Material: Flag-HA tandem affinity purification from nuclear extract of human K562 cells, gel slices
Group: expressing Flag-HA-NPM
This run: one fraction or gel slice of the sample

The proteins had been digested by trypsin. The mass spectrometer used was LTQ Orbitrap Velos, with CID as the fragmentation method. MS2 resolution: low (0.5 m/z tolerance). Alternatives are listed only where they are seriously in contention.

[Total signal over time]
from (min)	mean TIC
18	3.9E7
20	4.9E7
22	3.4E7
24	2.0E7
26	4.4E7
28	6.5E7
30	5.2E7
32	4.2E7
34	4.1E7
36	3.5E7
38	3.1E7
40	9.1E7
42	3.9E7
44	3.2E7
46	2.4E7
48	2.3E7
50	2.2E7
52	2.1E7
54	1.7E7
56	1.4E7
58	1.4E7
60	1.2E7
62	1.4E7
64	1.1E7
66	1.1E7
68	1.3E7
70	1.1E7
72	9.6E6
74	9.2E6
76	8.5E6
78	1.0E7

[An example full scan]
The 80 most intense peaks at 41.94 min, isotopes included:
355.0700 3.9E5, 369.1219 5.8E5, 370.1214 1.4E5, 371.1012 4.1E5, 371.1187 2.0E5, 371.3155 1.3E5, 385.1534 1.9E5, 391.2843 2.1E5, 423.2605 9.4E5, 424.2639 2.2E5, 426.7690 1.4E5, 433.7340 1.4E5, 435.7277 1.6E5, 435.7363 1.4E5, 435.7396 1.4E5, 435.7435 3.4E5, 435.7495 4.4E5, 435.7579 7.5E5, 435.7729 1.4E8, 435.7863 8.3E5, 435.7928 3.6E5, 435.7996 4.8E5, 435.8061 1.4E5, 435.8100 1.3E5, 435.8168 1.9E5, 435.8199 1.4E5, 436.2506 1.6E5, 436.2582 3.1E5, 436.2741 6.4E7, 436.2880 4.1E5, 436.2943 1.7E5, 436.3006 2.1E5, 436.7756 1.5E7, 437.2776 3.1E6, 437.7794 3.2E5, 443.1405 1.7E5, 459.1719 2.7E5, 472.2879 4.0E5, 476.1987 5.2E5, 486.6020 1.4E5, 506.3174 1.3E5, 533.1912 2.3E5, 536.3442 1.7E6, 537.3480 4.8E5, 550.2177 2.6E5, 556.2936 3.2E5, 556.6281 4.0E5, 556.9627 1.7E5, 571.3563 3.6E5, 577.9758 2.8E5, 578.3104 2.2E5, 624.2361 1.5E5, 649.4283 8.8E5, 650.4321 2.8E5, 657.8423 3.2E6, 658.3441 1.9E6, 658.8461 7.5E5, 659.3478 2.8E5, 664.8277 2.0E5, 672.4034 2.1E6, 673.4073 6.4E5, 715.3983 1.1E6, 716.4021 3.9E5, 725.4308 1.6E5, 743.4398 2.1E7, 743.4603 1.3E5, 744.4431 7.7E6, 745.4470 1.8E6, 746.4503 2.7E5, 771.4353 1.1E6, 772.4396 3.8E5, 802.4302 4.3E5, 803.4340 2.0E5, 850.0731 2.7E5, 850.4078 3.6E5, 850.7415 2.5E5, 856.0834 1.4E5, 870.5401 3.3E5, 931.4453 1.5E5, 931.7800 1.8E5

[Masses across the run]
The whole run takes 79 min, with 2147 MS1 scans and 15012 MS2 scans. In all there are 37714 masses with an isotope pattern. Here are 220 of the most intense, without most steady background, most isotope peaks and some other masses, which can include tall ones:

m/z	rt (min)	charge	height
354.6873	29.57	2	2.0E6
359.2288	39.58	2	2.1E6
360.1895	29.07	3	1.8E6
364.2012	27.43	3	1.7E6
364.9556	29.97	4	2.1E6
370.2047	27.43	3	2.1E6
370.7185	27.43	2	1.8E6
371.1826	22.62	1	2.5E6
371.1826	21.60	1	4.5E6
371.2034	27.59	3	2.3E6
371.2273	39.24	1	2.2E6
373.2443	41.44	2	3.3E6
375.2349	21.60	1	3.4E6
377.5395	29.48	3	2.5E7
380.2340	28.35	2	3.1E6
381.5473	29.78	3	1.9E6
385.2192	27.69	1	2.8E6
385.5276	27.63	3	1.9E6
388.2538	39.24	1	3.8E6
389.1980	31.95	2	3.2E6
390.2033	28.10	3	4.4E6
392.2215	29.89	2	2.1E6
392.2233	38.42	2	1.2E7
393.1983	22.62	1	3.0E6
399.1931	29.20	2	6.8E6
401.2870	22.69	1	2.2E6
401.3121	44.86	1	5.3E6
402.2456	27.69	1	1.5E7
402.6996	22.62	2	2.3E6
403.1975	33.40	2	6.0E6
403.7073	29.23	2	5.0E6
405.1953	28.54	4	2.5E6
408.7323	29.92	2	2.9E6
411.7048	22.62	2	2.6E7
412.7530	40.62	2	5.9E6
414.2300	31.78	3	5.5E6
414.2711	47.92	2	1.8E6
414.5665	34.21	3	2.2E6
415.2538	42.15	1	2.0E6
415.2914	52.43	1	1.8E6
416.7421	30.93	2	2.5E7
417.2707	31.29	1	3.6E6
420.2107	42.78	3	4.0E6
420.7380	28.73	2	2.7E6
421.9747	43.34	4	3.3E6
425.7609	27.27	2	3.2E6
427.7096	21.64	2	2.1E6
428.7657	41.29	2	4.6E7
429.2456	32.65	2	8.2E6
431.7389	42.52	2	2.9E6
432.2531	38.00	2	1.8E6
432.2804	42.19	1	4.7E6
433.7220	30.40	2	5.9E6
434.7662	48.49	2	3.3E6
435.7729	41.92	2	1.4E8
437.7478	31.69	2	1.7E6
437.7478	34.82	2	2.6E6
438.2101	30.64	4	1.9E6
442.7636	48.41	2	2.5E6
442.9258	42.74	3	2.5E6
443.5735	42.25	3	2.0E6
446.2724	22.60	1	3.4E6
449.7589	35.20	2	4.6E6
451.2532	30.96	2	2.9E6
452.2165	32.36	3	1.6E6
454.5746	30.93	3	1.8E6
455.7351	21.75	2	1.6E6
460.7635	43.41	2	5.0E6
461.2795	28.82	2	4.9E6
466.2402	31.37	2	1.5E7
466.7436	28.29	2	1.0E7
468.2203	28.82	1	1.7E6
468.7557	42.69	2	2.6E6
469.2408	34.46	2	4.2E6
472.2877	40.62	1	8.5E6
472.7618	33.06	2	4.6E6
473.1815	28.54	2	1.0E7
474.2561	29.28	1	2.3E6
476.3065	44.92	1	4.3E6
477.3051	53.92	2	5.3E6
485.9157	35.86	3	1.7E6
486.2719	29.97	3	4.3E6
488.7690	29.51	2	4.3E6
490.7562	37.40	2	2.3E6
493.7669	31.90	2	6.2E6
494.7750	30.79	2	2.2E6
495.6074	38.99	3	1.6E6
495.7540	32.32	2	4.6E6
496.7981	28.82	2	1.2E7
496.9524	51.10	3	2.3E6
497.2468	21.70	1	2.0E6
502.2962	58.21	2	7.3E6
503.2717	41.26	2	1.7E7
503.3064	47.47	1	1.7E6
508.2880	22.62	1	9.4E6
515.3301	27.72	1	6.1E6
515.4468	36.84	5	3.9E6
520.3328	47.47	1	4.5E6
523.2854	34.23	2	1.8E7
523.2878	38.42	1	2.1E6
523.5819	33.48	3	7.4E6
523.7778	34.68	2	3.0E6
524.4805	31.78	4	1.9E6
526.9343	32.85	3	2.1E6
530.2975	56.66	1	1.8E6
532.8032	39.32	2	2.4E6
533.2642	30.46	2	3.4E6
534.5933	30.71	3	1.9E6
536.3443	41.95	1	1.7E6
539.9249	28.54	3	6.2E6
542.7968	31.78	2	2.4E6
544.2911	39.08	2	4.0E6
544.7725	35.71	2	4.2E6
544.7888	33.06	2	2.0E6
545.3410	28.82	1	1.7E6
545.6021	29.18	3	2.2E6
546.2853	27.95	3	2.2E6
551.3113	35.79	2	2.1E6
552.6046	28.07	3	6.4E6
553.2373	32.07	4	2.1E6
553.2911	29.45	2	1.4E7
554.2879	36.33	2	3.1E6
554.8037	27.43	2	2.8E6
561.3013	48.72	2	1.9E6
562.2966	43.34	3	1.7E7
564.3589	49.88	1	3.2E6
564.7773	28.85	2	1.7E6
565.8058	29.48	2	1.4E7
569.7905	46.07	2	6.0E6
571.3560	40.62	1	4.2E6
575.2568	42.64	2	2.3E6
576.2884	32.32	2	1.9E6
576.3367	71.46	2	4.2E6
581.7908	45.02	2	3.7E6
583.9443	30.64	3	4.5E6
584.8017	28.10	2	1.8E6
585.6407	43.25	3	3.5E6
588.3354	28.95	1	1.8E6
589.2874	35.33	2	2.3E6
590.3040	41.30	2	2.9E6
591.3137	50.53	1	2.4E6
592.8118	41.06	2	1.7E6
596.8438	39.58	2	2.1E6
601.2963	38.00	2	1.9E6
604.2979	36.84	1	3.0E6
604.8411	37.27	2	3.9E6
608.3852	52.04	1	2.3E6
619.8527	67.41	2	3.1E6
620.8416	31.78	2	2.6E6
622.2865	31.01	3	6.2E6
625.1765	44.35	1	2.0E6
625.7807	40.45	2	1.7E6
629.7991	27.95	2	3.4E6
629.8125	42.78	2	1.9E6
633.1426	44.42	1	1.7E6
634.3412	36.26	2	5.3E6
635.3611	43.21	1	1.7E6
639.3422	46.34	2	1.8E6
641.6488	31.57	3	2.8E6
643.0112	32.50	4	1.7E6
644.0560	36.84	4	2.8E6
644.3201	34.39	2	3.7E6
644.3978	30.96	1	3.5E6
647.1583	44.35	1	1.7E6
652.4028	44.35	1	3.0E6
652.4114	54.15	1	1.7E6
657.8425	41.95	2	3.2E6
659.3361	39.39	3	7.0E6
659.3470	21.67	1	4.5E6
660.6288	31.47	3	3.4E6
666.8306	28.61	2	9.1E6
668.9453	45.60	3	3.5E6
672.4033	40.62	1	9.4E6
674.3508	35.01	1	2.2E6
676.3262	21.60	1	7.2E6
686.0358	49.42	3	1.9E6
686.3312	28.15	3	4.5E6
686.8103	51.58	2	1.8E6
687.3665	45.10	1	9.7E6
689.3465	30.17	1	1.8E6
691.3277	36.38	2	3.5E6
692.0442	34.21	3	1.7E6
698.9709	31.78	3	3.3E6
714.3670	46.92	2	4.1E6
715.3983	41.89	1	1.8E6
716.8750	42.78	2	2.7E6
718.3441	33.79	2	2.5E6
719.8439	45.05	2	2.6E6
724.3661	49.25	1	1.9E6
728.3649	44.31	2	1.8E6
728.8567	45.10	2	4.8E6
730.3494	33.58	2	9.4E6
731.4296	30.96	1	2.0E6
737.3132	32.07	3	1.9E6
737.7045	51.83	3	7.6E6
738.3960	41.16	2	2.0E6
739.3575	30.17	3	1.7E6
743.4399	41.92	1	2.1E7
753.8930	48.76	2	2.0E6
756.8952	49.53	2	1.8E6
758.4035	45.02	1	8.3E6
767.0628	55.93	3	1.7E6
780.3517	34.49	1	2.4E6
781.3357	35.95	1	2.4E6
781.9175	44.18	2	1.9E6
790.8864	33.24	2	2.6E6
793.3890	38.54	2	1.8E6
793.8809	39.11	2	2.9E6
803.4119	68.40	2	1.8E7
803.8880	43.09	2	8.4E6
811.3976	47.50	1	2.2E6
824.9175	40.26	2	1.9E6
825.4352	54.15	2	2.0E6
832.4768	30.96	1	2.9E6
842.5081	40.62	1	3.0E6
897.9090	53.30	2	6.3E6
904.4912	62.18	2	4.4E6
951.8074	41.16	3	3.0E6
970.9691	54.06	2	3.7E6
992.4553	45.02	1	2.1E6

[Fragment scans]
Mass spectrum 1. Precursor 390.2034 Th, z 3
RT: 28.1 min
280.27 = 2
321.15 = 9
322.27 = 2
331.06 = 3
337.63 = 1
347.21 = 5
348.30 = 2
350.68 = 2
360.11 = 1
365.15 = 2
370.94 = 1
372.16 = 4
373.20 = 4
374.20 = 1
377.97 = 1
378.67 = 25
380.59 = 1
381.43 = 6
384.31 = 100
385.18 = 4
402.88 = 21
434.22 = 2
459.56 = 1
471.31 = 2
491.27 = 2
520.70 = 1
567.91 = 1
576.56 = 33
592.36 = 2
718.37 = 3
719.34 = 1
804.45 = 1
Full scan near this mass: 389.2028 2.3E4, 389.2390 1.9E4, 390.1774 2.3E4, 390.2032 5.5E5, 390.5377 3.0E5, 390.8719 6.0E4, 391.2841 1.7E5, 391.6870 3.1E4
Fragment ions:
ion	m/z
y3	321.15
y4	434.22
y5	491.27
y8 2+	402.88
y9 2+	471.31
b3-H2O	347.21
b5-H2O 2+	280.27
b7-NH3	718.37
precursor-H2O 3+	384.31
b7-NH3 isotope	719.34
Rank 1: QVHPDTGISSK (confidence 0.99)

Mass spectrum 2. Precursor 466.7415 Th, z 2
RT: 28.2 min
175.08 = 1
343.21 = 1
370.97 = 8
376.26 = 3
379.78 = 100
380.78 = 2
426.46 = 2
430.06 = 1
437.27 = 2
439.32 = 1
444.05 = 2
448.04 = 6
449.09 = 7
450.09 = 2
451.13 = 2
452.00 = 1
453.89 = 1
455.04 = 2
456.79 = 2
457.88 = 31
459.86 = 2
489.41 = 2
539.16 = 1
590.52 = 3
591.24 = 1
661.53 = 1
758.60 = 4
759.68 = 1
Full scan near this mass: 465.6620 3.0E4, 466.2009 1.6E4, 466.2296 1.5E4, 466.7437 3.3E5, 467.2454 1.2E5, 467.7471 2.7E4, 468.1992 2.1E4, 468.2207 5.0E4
Fragment ions:
ion	m/z
y4	489.41
y5	590.52
y7 2+ or b8 2+	379.78
precursor-H2O 2+	457.88
Rank 1: SSPATADKR (confidence 0.98)

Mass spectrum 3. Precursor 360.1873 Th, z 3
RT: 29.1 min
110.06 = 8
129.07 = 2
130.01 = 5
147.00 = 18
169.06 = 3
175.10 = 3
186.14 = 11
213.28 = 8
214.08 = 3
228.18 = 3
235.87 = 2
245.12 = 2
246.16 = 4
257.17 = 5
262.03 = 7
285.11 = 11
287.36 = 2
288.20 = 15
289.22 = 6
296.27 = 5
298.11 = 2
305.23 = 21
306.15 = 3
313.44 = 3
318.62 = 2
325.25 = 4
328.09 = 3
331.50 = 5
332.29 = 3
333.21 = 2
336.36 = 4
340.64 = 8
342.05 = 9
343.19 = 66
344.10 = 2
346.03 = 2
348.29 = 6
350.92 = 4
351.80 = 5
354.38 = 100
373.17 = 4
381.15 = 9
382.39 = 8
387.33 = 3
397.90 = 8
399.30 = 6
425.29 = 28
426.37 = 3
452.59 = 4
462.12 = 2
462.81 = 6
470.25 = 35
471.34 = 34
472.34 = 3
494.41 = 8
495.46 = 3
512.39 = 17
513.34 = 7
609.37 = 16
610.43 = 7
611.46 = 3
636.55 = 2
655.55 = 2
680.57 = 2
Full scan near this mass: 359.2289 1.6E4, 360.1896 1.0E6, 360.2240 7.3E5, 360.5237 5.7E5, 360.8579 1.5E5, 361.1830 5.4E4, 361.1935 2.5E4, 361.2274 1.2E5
Fragment ions:
ion	m/z
y1	175.10
y2	288.20
y3	425.29
y3 2+	213.28
y4	512.39
y5	609.37
y5 2+	305.23
y6 2+	340.64
b2	285.11
b3	399.30
b4	470.25
b3-H2O	381.15
precursor-H2O 3+	354.38
immonium H	110.06
y3 isotope	426.37
y4 isotope	513.34
y5 isotope	610.43
Rank 1: HFNAPSHIR (confidence 0.99)

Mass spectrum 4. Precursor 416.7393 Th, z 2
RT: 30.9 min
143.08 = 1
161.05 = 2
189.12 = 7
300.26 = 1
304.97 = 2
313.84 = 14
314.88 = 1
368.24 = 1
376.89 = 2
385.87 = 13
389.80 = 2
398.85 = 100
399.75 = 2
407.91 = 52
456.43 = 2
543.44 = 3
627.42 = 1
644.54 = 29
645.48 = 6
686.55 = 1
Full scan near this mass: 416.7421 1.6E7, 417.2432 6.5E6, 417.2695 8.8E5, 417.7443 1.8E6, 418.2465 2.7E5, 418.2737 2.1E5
Fragment ions:
ion	m/z
y5	543.44
y6	644.54
b2	189.12
b7	686.55
y6-H2O 2+	313.84
precursor-H2O 2+	407.91
y6 isotope	645.48
Rank 1: TSTSPIVK (confidence 0.99)

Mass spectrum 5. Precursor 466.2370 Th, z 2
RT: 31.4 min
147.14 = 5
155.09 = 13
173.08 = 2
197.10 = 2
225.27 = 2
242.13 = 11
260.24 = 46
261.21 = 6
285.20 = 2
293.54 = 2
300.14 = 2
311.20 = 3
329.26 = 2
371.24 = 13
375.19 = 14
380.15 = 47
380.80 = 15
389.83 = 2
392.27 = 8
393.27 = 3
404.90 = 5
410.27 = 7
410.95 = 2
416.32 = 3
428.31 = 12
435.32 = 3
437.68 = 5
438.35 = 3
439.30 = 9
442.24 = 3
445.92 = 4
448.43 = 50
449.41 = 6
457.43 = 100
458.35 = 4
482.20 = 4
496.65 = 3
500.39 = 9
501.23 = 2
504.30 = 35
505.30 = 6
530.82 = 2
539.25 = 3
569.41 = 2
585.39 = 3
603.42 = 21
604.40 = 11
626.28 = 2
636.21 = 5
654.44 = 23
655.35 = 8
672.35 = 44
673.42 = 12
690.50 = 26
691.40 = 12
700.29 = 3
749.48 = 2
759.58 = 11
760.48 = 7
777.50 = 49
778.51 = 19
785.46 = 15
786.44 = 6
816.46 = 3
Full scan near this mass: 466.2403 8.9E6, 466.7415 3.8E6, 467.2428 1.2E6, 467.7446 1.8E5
Fragment ions:
ion	m/z
y1	147.14
y2	260.24
y3	375.19
y4	504.30
y5	603.42
y6	690.50
y7	777.50
b2	155.09
b3	242.13
b4	329.26
b5	428.31
b7	672.35
b8	785.46
y5-H2O	585.39
b4-H2O	311.20
b5-H2O	410.27
b6-H2O	539.25
precursor-H2O 2+	457.43
y4 isotope	505.30
y6 isotope	691.40
y7 isotope	778.51
b8 isotope	786.44
Rank 1: GPSSVEDIK (confidence 0.99)

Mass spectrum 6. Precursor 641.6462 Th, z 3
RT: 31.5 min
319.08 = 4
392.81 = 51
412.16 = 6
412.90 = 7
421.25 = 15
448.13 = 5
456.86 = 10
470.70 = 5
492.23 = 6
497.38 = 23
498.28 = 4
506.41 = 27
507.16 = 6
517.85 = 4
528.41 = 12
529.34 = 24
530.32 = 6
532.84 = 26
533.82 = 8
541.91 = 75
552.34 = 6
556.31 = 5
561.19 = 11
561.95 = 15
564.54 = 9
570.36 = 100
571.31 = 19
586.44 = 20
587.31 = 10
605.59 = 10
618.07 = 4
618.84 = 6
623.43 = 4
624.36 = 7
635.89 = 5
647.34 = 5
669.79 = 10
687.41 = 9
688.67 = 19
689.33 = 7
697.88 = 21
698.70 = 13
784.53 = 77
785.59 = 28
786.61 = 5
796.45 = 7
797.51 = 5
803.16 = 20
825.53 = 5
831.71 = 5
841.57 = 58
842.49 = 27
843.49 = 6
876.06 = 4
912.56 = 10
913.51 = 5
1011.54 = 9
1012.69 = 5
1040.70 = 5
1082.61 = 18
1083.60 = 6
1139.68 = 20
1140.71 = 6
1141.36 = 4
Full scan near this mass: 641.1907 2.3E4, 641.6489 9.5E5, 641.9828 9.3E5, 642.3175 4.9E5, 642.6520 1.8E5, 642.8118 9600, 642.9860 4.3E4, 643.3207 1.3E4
Fragment ions:
ion	m/z
y5	529.34
y6	586.44
y7	687.41
y8	784.53
y8 2+	392.81
y9	841.57
y9 2+	421.25
y10	912.56
y10 2+	456.86
y12	1040.70
y13 2+	564.54
b5	497.38
b8	796.45
b11	1011.54
b11 2+	506.41
b12	1082.61
b12 2+	541.91
b13	1139.68
b13 2+	570.36
b14 2+	618.84
b15 2+	669.79
b16 2+	697.88
b18 2+	803.16
b19 2+	831.71
b12-H2O 2+	532.84
b5 isotope	498.28
y5 isotope	530.32
y6 isotope	587.31
y8 isotope	785.59
y9 isotope	842.49
y10 isotope	913.51
b11 isotope	1012.69
b12 isotope	1083.60
b13 isotope	1140.71
Rank 1: GERGPP[+15.9949]GESGAAGPTGPIGSR (confidence 0.65)

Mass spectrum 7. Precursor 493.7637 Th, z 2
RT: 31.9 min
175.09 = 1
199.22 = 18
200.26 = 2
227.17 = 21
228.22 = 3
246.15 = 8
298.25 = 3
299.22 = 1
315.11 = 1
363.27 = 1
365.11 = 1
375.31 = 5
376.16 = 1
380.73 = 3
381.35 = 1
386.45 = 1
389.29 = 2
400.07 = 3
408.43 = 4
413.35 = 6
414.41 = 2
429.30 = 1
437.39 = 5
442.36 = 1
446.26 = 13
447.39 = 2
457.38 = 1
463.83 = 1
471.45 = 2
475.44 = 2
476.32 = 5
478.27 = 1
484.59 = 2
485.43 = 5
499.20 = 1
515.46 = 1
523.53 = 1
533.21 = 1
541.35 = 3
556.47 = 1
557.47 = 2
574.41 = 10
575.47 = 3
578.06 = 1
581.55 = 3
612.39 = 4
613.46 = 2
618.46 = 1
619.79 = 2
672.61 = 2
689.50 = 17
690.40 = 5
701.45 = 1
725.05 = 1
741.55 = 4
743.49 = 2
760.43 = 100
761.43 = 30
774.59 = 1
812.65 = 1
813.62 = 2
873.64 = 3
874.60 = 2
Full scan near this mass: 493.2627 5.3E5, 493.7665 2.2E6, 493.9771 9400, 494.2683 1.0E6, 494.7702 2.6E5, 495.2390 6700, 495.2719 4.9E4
Fragment ions:
ion	m/z
y2	246.15
y3	375.31
y4	446.26
y5	574.41
y6	689.50
y7	760.43
y7 2+	380.73
y8	873.64
y8 2+	437.39
b2	227.17
b3	298.25
b4	413.35
b5	541.35
b6	612.39
b7	741.55
y7-NH3	743.49
a2	199.22
y3 isotope	376.16
b4 isotope	414.41
y4 isotope	447.39
y5 isotope	575.47
y6 isotope	690.40
y7 isotope	761.43
y8 isotope	874.60
Rank 1: LLADQAEAR (confidence 0.99)

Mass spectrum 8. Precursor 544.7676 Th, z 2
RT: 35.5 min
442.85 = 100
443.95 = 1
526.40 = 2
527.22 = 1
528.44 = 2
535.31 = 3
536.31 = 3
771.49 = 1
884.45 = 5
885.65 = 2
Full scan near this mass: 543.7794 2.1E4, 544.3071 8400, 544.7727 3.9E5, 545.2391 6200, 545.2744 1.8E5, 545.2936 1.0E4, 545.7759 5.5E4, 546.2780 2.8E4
Fragment ions:
ion	m/z
y6	528.44
y10	884.45
y10 2+	442.85
y10 isotope	885.65
Rank 1: GFP[+15.9949]GADGVAGPK (confidence 0.35)

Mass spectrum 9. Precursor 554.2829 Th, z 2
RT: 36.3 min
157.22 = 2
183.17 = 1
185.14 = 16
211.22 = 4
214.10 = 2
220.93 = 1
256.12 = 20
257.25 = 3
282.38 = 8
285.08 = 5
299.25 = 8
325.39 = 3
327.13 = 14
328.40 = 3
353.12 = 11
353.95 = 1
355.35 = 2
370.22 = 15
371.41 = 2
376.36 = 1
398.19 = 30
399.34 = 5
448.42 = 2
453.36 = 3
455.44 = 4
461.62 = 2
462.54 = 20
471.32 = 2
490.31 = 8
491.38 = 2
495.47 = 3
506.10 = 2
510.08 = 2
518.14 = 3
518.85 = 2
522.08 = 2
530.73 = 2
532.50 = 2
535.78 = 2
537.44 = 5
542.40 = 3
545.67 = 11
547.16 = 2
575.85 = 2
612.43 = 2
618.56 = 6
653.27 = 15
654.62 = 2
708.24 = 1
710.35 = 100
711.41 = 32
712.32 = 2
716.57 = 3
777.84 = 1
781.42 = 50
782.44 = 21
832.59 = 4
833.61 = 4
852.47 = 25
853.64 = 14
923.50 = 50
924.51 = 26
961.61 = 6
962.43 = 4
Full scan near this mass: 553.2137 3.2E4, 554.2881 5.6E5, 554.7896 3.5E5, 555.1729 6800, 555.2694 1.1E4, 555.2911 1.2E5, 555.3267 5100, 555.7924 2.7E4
Fragment ions:
ion	m/z
y4	490.31
y5	653.27
y6	710.35
y7	781.42
y8	852.47
y9	923.50
y9 2+	462.54
y10 2+	518.85
b2	185.14
b3	256.12
b4	327.13
b5	398.19
b6	455.44
b9	832.59
b10	961.61
a4	299.25
a5	370.22
b5 isotope	399.34
y4 isotope	491.38
y6 isotope	711.41
y7 isotope	782.44
y8 isotope	853.64
y9 isotope	924.51
b10 isotope	962.43
Rank 1: ALAAAGYDVEK (confidence 0.99)

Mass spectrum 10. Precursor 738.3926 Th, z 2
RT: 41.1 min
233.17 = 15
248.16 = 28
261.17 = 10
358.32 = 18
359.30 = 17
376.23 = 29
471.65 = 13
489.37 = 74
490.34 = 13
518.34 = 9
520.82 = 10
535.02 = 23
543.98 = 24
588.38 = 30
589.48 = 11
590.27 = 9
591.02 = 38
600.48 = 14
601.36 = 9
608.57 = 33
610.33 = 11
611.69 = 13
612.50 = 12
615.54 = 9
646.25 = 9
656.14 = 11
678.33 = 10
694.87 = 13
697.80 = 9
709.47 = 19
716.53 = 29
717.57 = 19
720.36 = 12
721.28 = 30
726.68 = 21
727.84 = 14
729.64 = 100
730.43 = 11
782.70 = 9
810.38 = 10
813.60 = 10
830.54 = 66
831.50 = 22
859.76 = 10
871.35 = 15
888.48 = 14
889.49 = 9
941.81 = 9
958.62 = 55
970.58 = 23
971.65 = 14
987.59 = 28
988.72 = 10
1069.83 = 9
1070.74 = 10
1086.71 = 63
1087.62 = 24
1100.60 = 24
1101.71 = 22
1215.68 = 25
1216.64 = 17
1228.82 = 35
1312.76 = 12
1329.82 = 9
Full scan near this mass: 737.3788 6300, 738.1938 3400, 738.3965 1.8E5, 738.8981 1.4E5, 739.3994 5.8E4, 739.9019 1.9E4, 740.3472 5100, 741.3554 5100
Fragment ions:
ion	m/z
y2	248.16
y3	376.23
y4	489.37
y5	588.38
y6	716.53
y7	830.54
y8	958.62
y9	1086.71
y9 2+	543.98
y10	1215.68
y10 2+	608.57
b2	261.17
b4	518.34
b5	646.25
b7	888.48
b8	987.59
b9	1100.60
b10	1228.82
b11	1329.82
b8-NH3	970.58
b11-NH3	1312.76
a2	233.17
precursor-H2O 2+	729.64
y5 isotope	589.48
y7 isotope	831.50
b7 isotope	889.49
b8-NH3 isotope	971.65
b8 isotope	988.72
y9 isotope	1087.62
y10 isotope	1216.64
Rank 1: FLEQQNQVLQTK (confidence 0.99)

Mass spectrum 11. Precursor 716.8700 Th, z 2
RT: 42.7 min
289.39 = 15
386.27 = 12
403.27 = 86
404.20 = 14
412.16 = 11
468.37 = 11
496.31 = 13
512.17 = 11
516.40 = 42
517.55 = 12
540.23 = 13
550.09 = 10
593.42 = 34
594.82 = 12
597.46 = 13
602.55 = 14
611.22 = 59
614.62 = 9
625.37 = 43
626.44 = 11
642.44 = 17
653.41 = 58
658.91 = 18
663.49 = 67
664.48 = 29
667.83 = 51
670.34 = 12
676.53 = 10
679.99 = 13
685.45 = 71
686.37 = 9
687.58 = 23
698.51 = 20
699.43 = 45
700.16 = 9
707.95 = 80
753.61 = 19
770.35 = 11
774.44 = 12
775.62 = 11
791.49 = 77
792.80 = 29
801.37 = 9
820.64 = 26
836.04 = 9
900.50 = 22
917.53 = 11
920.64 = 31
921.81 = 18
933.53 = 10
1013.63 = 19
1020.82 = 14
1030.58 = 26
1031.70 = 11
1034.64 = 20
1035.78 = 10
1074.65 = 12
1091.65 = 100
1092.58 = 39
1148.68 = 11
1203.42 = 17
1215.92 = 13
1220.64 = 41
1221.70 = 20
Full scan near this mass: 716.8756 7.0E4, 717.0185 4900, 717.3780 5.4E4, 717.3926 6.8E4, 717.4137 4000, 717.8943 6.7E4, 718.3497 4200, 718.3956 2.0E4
Fragment ions:
ion	m/z
y3	289.39
y4	403.27
y5	516.40
y6	663.49
y7	791.49
y8	920.64
y9	1034.64
y10	1091.65
y11	1220.64
y11 2+	611.22
y12 2+	667.83
b6	642.44
b7	770.35
b8	917.53
b9	1030.58
y4-NH3	386.27
y10-NH3	1074.65
b5-NH3	496.31
b6-NH3	625.37
b8-NH3	900.50
b9-NH3	1013.63
precursor-H2O 2+	707.95
y4 isotope	404.20
y5 isotope	517.55
b6-NH3 isotope	626.44
y6 isotope	664.48
y8 isotope	921.81
b9 isotope	1031.70
y9 isotope	1035.78
y10 isotope	1092.58
y11 isotope	1221.70
Rank 1: VLEGNEQFINAAK (confidence 0.99)

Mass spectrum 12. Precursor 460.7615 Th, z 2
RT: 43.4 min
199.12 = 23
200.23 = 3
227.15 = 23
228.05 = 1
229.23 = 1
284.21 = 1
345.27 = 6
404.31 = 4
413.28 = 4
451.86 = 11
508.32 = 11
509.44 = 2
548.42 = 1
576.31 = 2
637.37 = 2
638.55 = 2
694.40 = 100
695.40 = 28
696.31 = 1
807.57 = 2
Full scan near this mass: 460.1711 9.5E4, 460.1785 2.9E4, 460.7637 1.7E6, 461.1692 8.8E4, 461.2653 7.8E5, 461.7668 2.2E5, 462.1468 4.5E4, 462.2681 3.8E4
Fragment ions:
ion	m/z
y3	345.27
y4	508.32
y5	637.37
y6	694.40
y7	807.57
y7 2+	404.31
b2	227.15
b3	284.21
b4	413.28
b5	576.31
a2	199.12
precursor-H2O 2+	451.86
y4 isotope	509.44
y6 isotope	695.40
Rank 1: LIGEYGLR (confidence 0.99)

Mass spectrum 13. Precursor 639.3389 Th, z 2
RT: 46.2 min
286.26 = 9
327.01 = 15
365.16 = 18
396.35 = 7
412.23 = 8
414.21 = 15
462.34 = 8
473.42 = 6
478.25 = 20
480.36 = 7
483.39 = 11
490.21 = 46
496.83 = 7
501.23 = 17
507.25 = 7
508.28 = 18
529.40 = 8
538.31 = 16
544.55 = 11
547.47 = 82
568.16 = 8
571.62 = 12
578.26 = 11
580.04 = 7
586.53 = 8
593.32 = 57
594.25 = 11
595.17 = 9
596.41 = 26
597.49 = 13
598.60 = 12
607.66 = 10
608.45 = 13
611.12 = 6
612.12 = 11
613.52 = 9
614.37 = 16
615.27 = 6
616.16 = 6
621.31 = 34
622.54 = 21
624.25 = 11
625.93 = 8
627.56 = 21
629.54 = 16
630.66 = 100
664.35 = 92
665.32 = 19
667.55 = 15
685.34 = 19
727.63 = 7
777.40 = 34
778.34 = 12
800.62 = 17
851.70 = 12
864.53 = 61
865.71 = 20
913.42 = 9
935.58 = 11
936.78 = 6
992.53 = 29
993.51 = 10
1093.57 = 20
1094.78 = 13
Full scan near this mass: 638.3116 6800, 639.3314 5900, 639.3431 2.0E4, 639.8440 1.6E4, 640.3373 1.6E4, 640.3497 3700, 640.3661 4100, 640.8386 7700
Fragment ions:
ion	m/z
y3	365.16
y4	478.25
y5	593.32
y6	664.35
y7	777.40
y8	864.53
y9	935.58
y10	992.53
y10 2+	496.83
y11	1093.57
y11 2+	547.47
b3	286.26
b5	414.21
b6	501.23
b7	614.37
b8	685.34
b10	913.42
b5-H2O	396.35
b7-H2O	596.41
precursor-H2O 2+	630.66
y5 isotope	594.25
b7-H2O isotope	597.49
b7 isotope	615.27
y6 isotope	665.32
y7 isotope	778.34
y8 isotope	865.71
y9 isotope	936.78
y10 isotope	993.51
Rank 1: AITGASLADIM[+15.9949]AK (confidence 0.99)

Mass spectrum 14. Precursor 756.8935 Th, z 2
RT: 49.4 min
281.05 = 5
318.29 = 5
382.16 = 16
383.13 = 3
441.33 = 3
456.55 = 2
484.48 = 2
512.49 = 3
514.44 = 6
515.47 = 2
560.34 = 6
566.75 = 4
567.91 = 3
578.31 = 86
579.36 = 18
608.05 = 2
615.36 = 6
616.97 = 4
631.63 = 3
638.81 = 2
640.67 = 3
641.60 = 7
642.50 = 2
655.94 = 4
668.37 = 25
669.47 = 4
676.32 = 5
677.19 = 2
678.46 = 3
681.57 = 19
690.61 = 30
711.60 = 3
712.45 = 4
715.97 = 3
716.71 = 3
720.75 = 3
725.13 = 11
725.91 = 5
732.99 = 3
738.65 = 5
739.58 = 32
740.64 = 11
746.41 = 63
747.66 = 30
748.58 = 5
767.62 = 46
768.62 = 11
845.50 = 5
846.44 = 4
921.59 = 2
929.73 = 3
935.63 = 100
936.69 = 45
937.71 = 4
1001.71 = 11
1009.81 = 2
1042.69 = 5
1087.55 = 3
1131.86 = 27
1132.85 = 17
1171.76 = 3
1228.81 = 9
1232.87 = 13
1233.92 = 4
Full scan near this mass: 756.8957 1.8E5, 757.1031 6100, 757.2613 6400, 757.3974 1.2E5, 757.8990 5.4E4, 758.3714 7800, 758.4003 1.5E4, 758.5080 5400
Fragment ions:
ion	m/z
y2	281.05
y3	382.16
y5	578.31
y7	746.41
y8	845.50
y9	1001.71
y11	1171.76
y12	1228.81
b7	512.49
b8	668.37
b9	767.62
b11	935.63
b13	1131.86
b14	1232.87
b15 2+	690.61
y5-H2O	560.34
a7	484.48
precursor-H2O 2+	747.66
y3 isotope	383.13
y5 isotope	579.36
b8 isotope	669.47
b9 isotope	768.62
b11 isotope	936.69
b13 isotope	1132.85
b14 isotope	1233.92
Rank 1: AGGVGGLRVPAPVTM[+15.9949]D (confidence 0.99)

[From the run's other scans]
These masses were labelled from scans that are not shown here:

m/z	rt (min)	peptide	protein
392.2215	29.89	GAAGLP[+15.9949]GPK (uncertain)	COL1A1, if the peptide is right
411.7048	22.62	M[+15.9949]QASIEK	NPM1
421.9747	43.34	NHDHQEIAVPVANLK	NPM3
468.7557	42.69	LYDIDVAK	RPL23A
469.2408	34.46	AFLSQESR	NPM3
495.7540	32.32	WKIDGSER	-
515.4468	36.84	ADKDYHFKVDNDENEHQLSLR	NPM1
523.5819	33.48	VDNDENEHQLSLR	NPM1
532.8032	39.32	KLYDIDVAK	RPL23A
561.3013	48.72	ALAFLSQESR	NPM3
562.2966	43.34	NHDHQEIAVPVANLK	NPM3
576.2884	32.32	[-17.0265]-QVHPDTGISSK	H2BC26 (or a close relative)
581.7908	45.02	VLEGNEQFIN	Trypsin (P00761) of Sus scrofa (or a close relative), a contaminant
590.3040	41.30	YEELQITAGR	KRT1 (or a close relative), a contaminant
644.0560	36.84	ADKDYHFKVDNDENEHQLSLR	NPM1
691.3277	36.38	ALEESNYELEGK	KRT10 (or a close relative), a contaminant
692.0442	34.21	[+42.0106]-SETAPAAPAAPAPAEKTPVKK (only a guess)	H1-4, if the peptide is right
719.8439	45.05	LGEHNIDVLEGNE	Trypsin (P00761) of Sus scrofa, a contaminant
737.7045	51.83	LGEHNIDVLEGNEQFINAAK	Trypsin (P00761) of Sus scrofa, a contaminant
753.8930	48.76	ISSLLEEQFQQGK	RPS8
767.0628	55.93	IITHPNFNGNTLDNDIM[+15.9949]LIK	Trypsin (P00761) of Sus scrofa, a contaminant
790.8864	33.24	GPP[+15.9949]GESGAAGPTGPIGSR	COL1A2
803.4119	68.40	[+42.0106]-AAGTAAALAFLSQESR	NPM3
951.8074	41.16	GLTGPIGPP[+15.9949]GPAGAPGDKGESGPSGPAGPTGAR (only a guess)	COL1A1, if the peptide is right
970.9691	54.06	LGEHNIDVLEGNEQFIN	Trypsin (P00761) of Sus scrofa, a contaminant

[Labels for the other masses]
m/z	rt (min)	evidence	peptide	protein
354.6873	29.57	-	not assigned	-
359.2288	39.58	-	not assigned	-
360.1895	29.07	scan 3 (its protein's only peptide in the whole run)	HFNAPSHIR	RPL26 (rests on one peptide)
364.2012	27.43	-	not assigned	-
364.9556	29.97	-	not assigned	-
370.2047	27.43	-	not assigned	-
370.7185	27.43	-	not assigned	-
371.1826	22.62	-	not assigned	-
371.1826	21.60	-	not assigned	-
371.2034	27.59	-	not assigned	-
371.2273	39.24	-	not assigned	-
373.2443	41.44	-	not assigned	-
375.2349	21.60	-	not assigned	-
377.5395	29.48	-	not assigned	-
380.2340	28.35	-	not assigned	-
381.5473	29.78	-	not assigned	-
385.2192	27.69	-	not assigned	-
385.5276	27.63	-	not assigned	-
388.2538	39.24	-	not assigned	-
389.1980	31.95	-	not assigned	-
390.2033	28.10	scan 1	QVHPDTGISSK	H2BC26 (or a close relative)
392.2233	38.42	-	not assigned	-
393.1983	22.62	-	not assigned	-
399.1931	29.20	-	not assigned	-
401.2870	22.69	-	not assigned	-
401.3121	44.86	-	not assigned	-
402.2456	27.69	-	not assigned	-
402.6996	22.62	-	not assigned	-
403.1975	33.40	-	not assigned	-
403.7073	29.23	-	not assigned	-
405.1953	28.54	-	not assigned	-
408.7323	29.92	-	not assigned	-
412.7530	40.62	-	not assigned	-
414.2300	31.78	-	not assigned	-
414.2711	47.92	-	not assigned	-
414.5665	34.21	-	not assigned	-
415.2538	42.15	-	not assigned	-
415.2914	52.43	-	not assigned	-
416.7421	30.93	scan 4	TSTSPIVK	-
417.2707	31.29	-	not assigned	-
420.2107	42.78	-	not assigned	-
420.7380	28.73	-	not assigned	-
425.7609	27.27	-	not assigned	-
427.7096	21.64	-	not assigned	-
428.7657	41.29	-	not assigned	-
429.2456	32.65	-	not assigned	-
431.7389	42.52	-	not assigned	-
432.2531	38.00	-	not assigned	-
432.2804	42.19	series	probably an ethoxylated polymer, in a series with steps of C2H4O	-
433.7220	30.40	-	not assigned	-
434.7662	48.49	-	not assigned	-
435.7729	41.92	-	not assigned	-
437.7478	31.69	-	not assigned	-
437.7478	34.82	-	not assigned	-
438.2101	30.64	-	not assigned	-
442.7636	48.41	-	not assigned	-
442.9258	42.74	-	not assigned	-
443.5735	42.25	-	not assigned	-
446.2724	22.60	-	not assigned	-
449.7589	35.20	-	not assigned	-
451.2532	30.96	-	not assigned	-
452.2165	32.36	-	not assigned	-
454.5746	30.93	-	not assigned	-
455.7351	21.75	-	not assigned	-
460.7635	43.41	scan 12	LIGEYGLR	RPS9
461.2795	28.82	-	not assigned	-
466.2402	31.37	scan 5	GPSSVEDIK	NPM1
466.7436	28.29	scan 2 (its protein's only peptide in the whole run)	SSPATADKR	SHROOM3 (rests on one peptide)
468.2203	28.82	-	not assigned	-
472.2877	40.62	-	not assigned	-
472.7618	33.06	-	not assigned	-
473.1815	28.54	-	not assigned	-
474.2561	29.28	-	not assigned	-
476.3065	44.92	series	probably an ethoxylated polymer, in a series with steps of C2H4O	-
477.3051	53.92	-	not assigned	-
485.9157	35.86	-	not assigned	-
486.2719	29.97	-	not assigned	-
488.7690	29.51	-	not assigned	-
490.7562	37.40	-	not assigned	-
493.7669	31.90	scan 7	LLADQAEAR	RPL19
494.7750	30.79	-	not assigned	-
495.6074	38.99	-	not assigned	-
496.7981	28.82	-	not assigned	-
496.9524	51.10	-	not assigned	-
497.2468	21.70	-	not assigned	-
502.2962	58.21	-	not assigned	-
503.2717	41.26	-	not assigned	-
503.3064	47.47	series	probably an ethoxylated polymer, in a series with steps of C2H4O	-
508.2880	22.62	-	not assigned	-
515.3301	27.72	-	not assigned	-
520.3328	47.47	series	probably an ethoxylated polymer, in a series with steps of C2H4O	-
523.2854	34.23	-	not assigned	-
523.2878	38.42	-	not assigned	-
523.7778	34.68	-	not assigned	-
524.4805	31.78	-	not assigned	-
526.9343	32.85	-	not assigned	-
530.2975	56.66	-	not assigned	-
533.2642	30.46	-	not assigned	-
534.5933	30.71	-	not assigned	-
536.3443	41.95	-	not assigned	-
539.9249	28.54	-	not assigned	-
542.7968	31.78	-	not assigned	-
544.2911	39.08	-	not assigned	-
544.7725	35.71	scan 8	GFP[+15.9949]GADGVAGPK (only a guess)	COL1A1, if the peptide is right
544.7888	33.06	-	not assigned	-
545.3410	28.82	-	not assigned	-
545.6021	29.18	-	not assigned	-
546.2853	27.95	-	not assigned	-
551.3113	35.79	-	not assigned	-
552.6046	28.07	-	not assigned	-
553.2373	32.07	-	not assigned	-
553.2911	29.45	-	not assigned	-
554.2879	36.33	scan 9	ALAAAGYDVEK	H1-4 (or a close relative)
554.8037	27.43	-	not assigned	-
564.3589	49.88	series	probably an ethoxylated polymer, in a series with steps of C2H4O	-
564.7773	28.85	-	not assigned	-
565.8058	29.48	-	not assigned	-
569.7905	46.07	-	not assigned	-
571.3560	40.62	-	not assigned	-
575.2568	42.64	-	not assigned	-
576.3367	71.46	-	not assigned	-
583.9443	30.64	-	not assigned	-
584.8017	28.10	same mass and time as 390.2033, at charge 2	QVHPDTGISSK	H2BC26 (or a close relative)
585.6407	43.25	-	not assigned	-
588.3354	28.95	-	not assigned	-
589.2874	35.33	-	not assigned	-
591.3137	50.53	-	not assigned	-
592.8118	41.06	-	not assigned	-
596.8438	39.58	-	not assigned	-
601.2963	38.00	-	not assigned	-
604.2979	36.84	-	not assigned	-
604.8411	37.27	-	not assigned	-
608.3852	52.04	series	probably an ethoxylated polymer, in a series with steps of C2H4O	-
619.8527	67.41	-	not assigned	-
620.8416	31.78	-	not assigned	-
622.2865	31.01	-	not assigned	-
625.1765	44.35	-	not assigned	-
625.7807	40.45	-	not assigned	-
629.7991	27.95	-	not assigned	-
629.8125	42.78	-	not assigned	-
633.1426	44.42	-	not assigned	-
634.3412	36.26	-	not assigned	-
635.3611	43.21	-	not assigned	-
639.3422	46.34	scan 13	AITGASLADIM[+15.9949]AK	RPL24
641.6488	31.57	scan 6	GERGPP[+15.9949]GESGAAGPTGPIGSR (uncertain)	COL1A2, if the peptide is right
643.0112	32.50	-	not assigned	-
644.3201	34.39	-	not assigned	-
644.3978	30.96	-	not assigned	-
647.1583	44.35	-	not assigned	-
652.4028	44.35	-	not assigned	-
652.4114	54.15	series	probably an ethoxylated polymer, in a series with steps of C2H4O	-
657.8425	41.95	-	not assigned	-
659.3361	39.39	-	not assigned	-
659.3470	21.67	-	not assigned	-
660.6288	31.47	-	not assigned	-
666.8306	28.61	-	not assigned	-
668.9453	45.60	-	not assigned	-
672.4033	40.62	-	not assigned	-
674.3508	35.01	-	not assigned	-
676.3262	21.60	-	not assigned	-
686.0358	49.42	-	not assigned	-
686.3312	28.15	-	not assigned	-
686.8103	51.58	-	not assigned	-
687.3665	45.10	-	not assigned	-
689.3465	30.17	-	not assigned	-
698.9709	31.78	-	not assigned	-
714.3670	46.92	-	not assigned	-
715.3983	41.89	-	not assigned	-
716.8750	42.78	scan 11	VLEGNEQFINAAK	Trypsin (P00761) of Sus scrofa (or a close relative), a contaminant
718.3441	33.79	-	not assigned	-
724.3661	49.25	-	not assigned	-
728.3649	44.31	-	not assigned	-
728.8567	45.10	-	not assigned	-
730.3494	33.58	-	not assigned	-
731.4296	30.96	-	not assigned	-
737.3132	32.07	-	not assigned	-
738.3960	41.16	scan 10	FLEQQNQVLQTK	KRT1 (or a close relative), a contaminant
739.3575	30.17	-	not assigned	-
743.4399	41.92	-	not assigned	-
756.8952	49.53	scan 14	AGGVGGLRVPAPVTM[+15.9949]D	NPM3
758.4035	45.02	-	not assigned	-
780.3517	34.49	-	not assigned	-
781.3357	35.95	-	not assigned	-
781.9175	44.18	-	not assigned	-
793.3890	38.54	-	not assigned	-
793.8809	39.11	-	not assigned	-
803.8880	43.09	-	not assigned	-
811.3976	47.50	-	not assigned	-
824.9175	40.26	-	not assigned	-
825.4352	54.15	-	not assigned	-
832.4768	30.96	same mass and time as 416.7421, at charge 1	TSTSPIVK	-
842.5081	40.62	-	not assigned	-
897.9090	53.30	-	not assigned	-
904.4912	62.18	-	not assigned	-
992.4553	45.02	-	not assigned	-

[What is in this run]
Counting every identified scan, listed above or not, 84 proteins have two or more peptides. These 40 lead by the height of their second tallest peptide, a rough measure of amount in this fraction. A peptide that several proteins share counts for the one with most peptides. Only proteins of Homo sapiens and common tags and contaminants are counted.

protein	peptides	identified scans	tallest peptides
Nucleoplasmin-3 (NPM3, O75607)	18	51	1.8E7 1.7E7 4.2E6
Nucleophosmin (NPM1, P06748)	35	40	2.6E7 1.5E7 7.4E6
Trypsin (P00761, Sus scrofa), a common contaminant	19	37	7.1E7 7.6E6 3.7E6
Histone H2A type 1-D (H2AC7, P20671) (or a close relative)	13	15	8.9E6 4.2E6 8.5E5
Small ribosomal subunit protein uS4 (RPS9, P46781)	14	16	5.0E6 3.6E6 2.6E6
Keratin, type II cytoskeletal 1 (KRT1, P04264), a common contaminant	44	56	4.0E6 3.5E6 3.2E6
Keratin, type I cytoskeletal 9 (KRT9, P35527), a common contaminant	25	27	4.1E6 3.4E6 1.4E6
Histone H1.4 (H1-4, P10412)	13	13	7.8E6 3.1E6 1.7E6
Collagen alpha-1(I) chain (COL1A1, P02452)	16	20	4.2E6 3.0E6 3.0E6
Keratin, type I cytoskeletal 10 (KRT10, P13645), a common contaminant	31	37	3.5E6 2.9E6 1.3E6
Large ribosomal subunit protein uL23 (RPL23A, P62750)	20	23	3.5E6 2.6E6 2.4E6
Collagen alpha-2(I) chain (COL1A2, P08123)	4	4	2.8E6 2.6E6 1.0E6
Large ribosomal subunit protein eL19 (RPL19, P84098)	12	12	6.2E6 2.5E6 2.3E6
Immunoglobulin kappa variable 2D-26 (IGKV2D-26, A0A0A0MRZ7) (or a close relative)	3	3	4.8E6 1.4E6 8.1E5
Keratin, type II cytoskeletal 2 epidermal (KRT2, P35908), a common contaminant	23	24	1.4E6 9.7E5 9.3E5
Ribosomal protein uL24-like (RPL26L1, Q9UNX3)	9	9	1.7E6 7.6E5 3.9E5
Cancer/testis antigen family 45 member A2 (CT45A2, Q5DJT8) (or a close relative)	8	10	7.3E5 7.1E5 3.2E5
Histone H2B type 3-B (H2BC26, Q8N257) (or a close relative)	4	8	4.4E6 6.3E5 3.9E5
Histone H1.5 (H1-5, P16401)	4	4	1.1E6 6.0E5 4.6E5
Histone H1.0 (H1-0, P07305)	5	8	6.8E5 5.8E5 2.1E5
Small ribosomal subunit protein eS8 (RPS8, P62241)	6	6	2.0E6 4.6E5 1.8E5
Albumin (ALB, P02769, Bos taurus), a common contaminant	11	12	4.4E5 4.4E5 2.1E5
Large ribosomal subunit protein eL24 (RPL24, P83731)	7	11	1.8E6 4.4E5 3.4E5
Small ribosomal subunit protein uS17 (RPS11, P62280)	7	8	7.7E5 3.6E5 1.8E5
Ubiquitin-like FUBI-ribosomal protein eS30 fusion protein (FAU, P62861)	3	3	1.5E6 3.3E5 7.7E4
Large ribosomal subunit protein eL13 (RPL13, P26373)	6	6	3.9E5 3.1E5 2.3E5
Small ribosomal subunit protein uS12 (RPS23, P62266)	4	4	9.3E5 3.1E5 2.1E5
Small ribosomal subunit protein uS11 (RPS14, P62263)	3	4	6.7E5 3.1E5 7.3E4
Large ribosomal subunit protein eL18 (RPL18, Q07020)	3	3	5.7E5 3.1E5 2.8E5
Keratin, type I cytoskeletal 16 (KRT16, P08779), a common contaminant	8	8	4.4E5 3.0E5 2.3E5
Nucleolar protein 16 (NOP16, Q9Y3C1)	10	15	7.2E5 2.9E5 2.3E5
Keratin, type II cytoskeletal 5 (KRT5, P13647), a common contaminant	8	9	4.0E5 2.8E5 9.9E4
Large ribosomal subunit protein eL29 (RPL29, P47914)	2	2	1.3E6 2.8E5
Large ribosomal subunit protein uL22 (RPL17, P18621)	5	6	1.0E6 2.1E5 1.5E5
Hemoglobin subunit alpha (HBA, P01966, Bos taurus), a common contaminant	4	5	1.1E6 2.1E5 1.1E5
Large ribosomal subunit protein uL13 (RPL13A, P40429)	4	4	4.4E5 2.1E5 2.0E5
Histone H4 (H4C1, P62805)	4	4	3.2E5 2.1E5 1.5E5
Keratin, type I cytoskeletal 14 (KRT14, P02533), a common contaminant	7	8	2.3E5 2.0E5 7.5E4
Hemoglobin fetal subunit beta (P02081, Bos taurus), a common contaminant	7	8	2.2E5 2.0E5 1.7E5
Keratin, type II cytoskeletal 6A (KRT6A, P02538), a common contaminant	5	6	2.2E5 1.9E5 1.8E5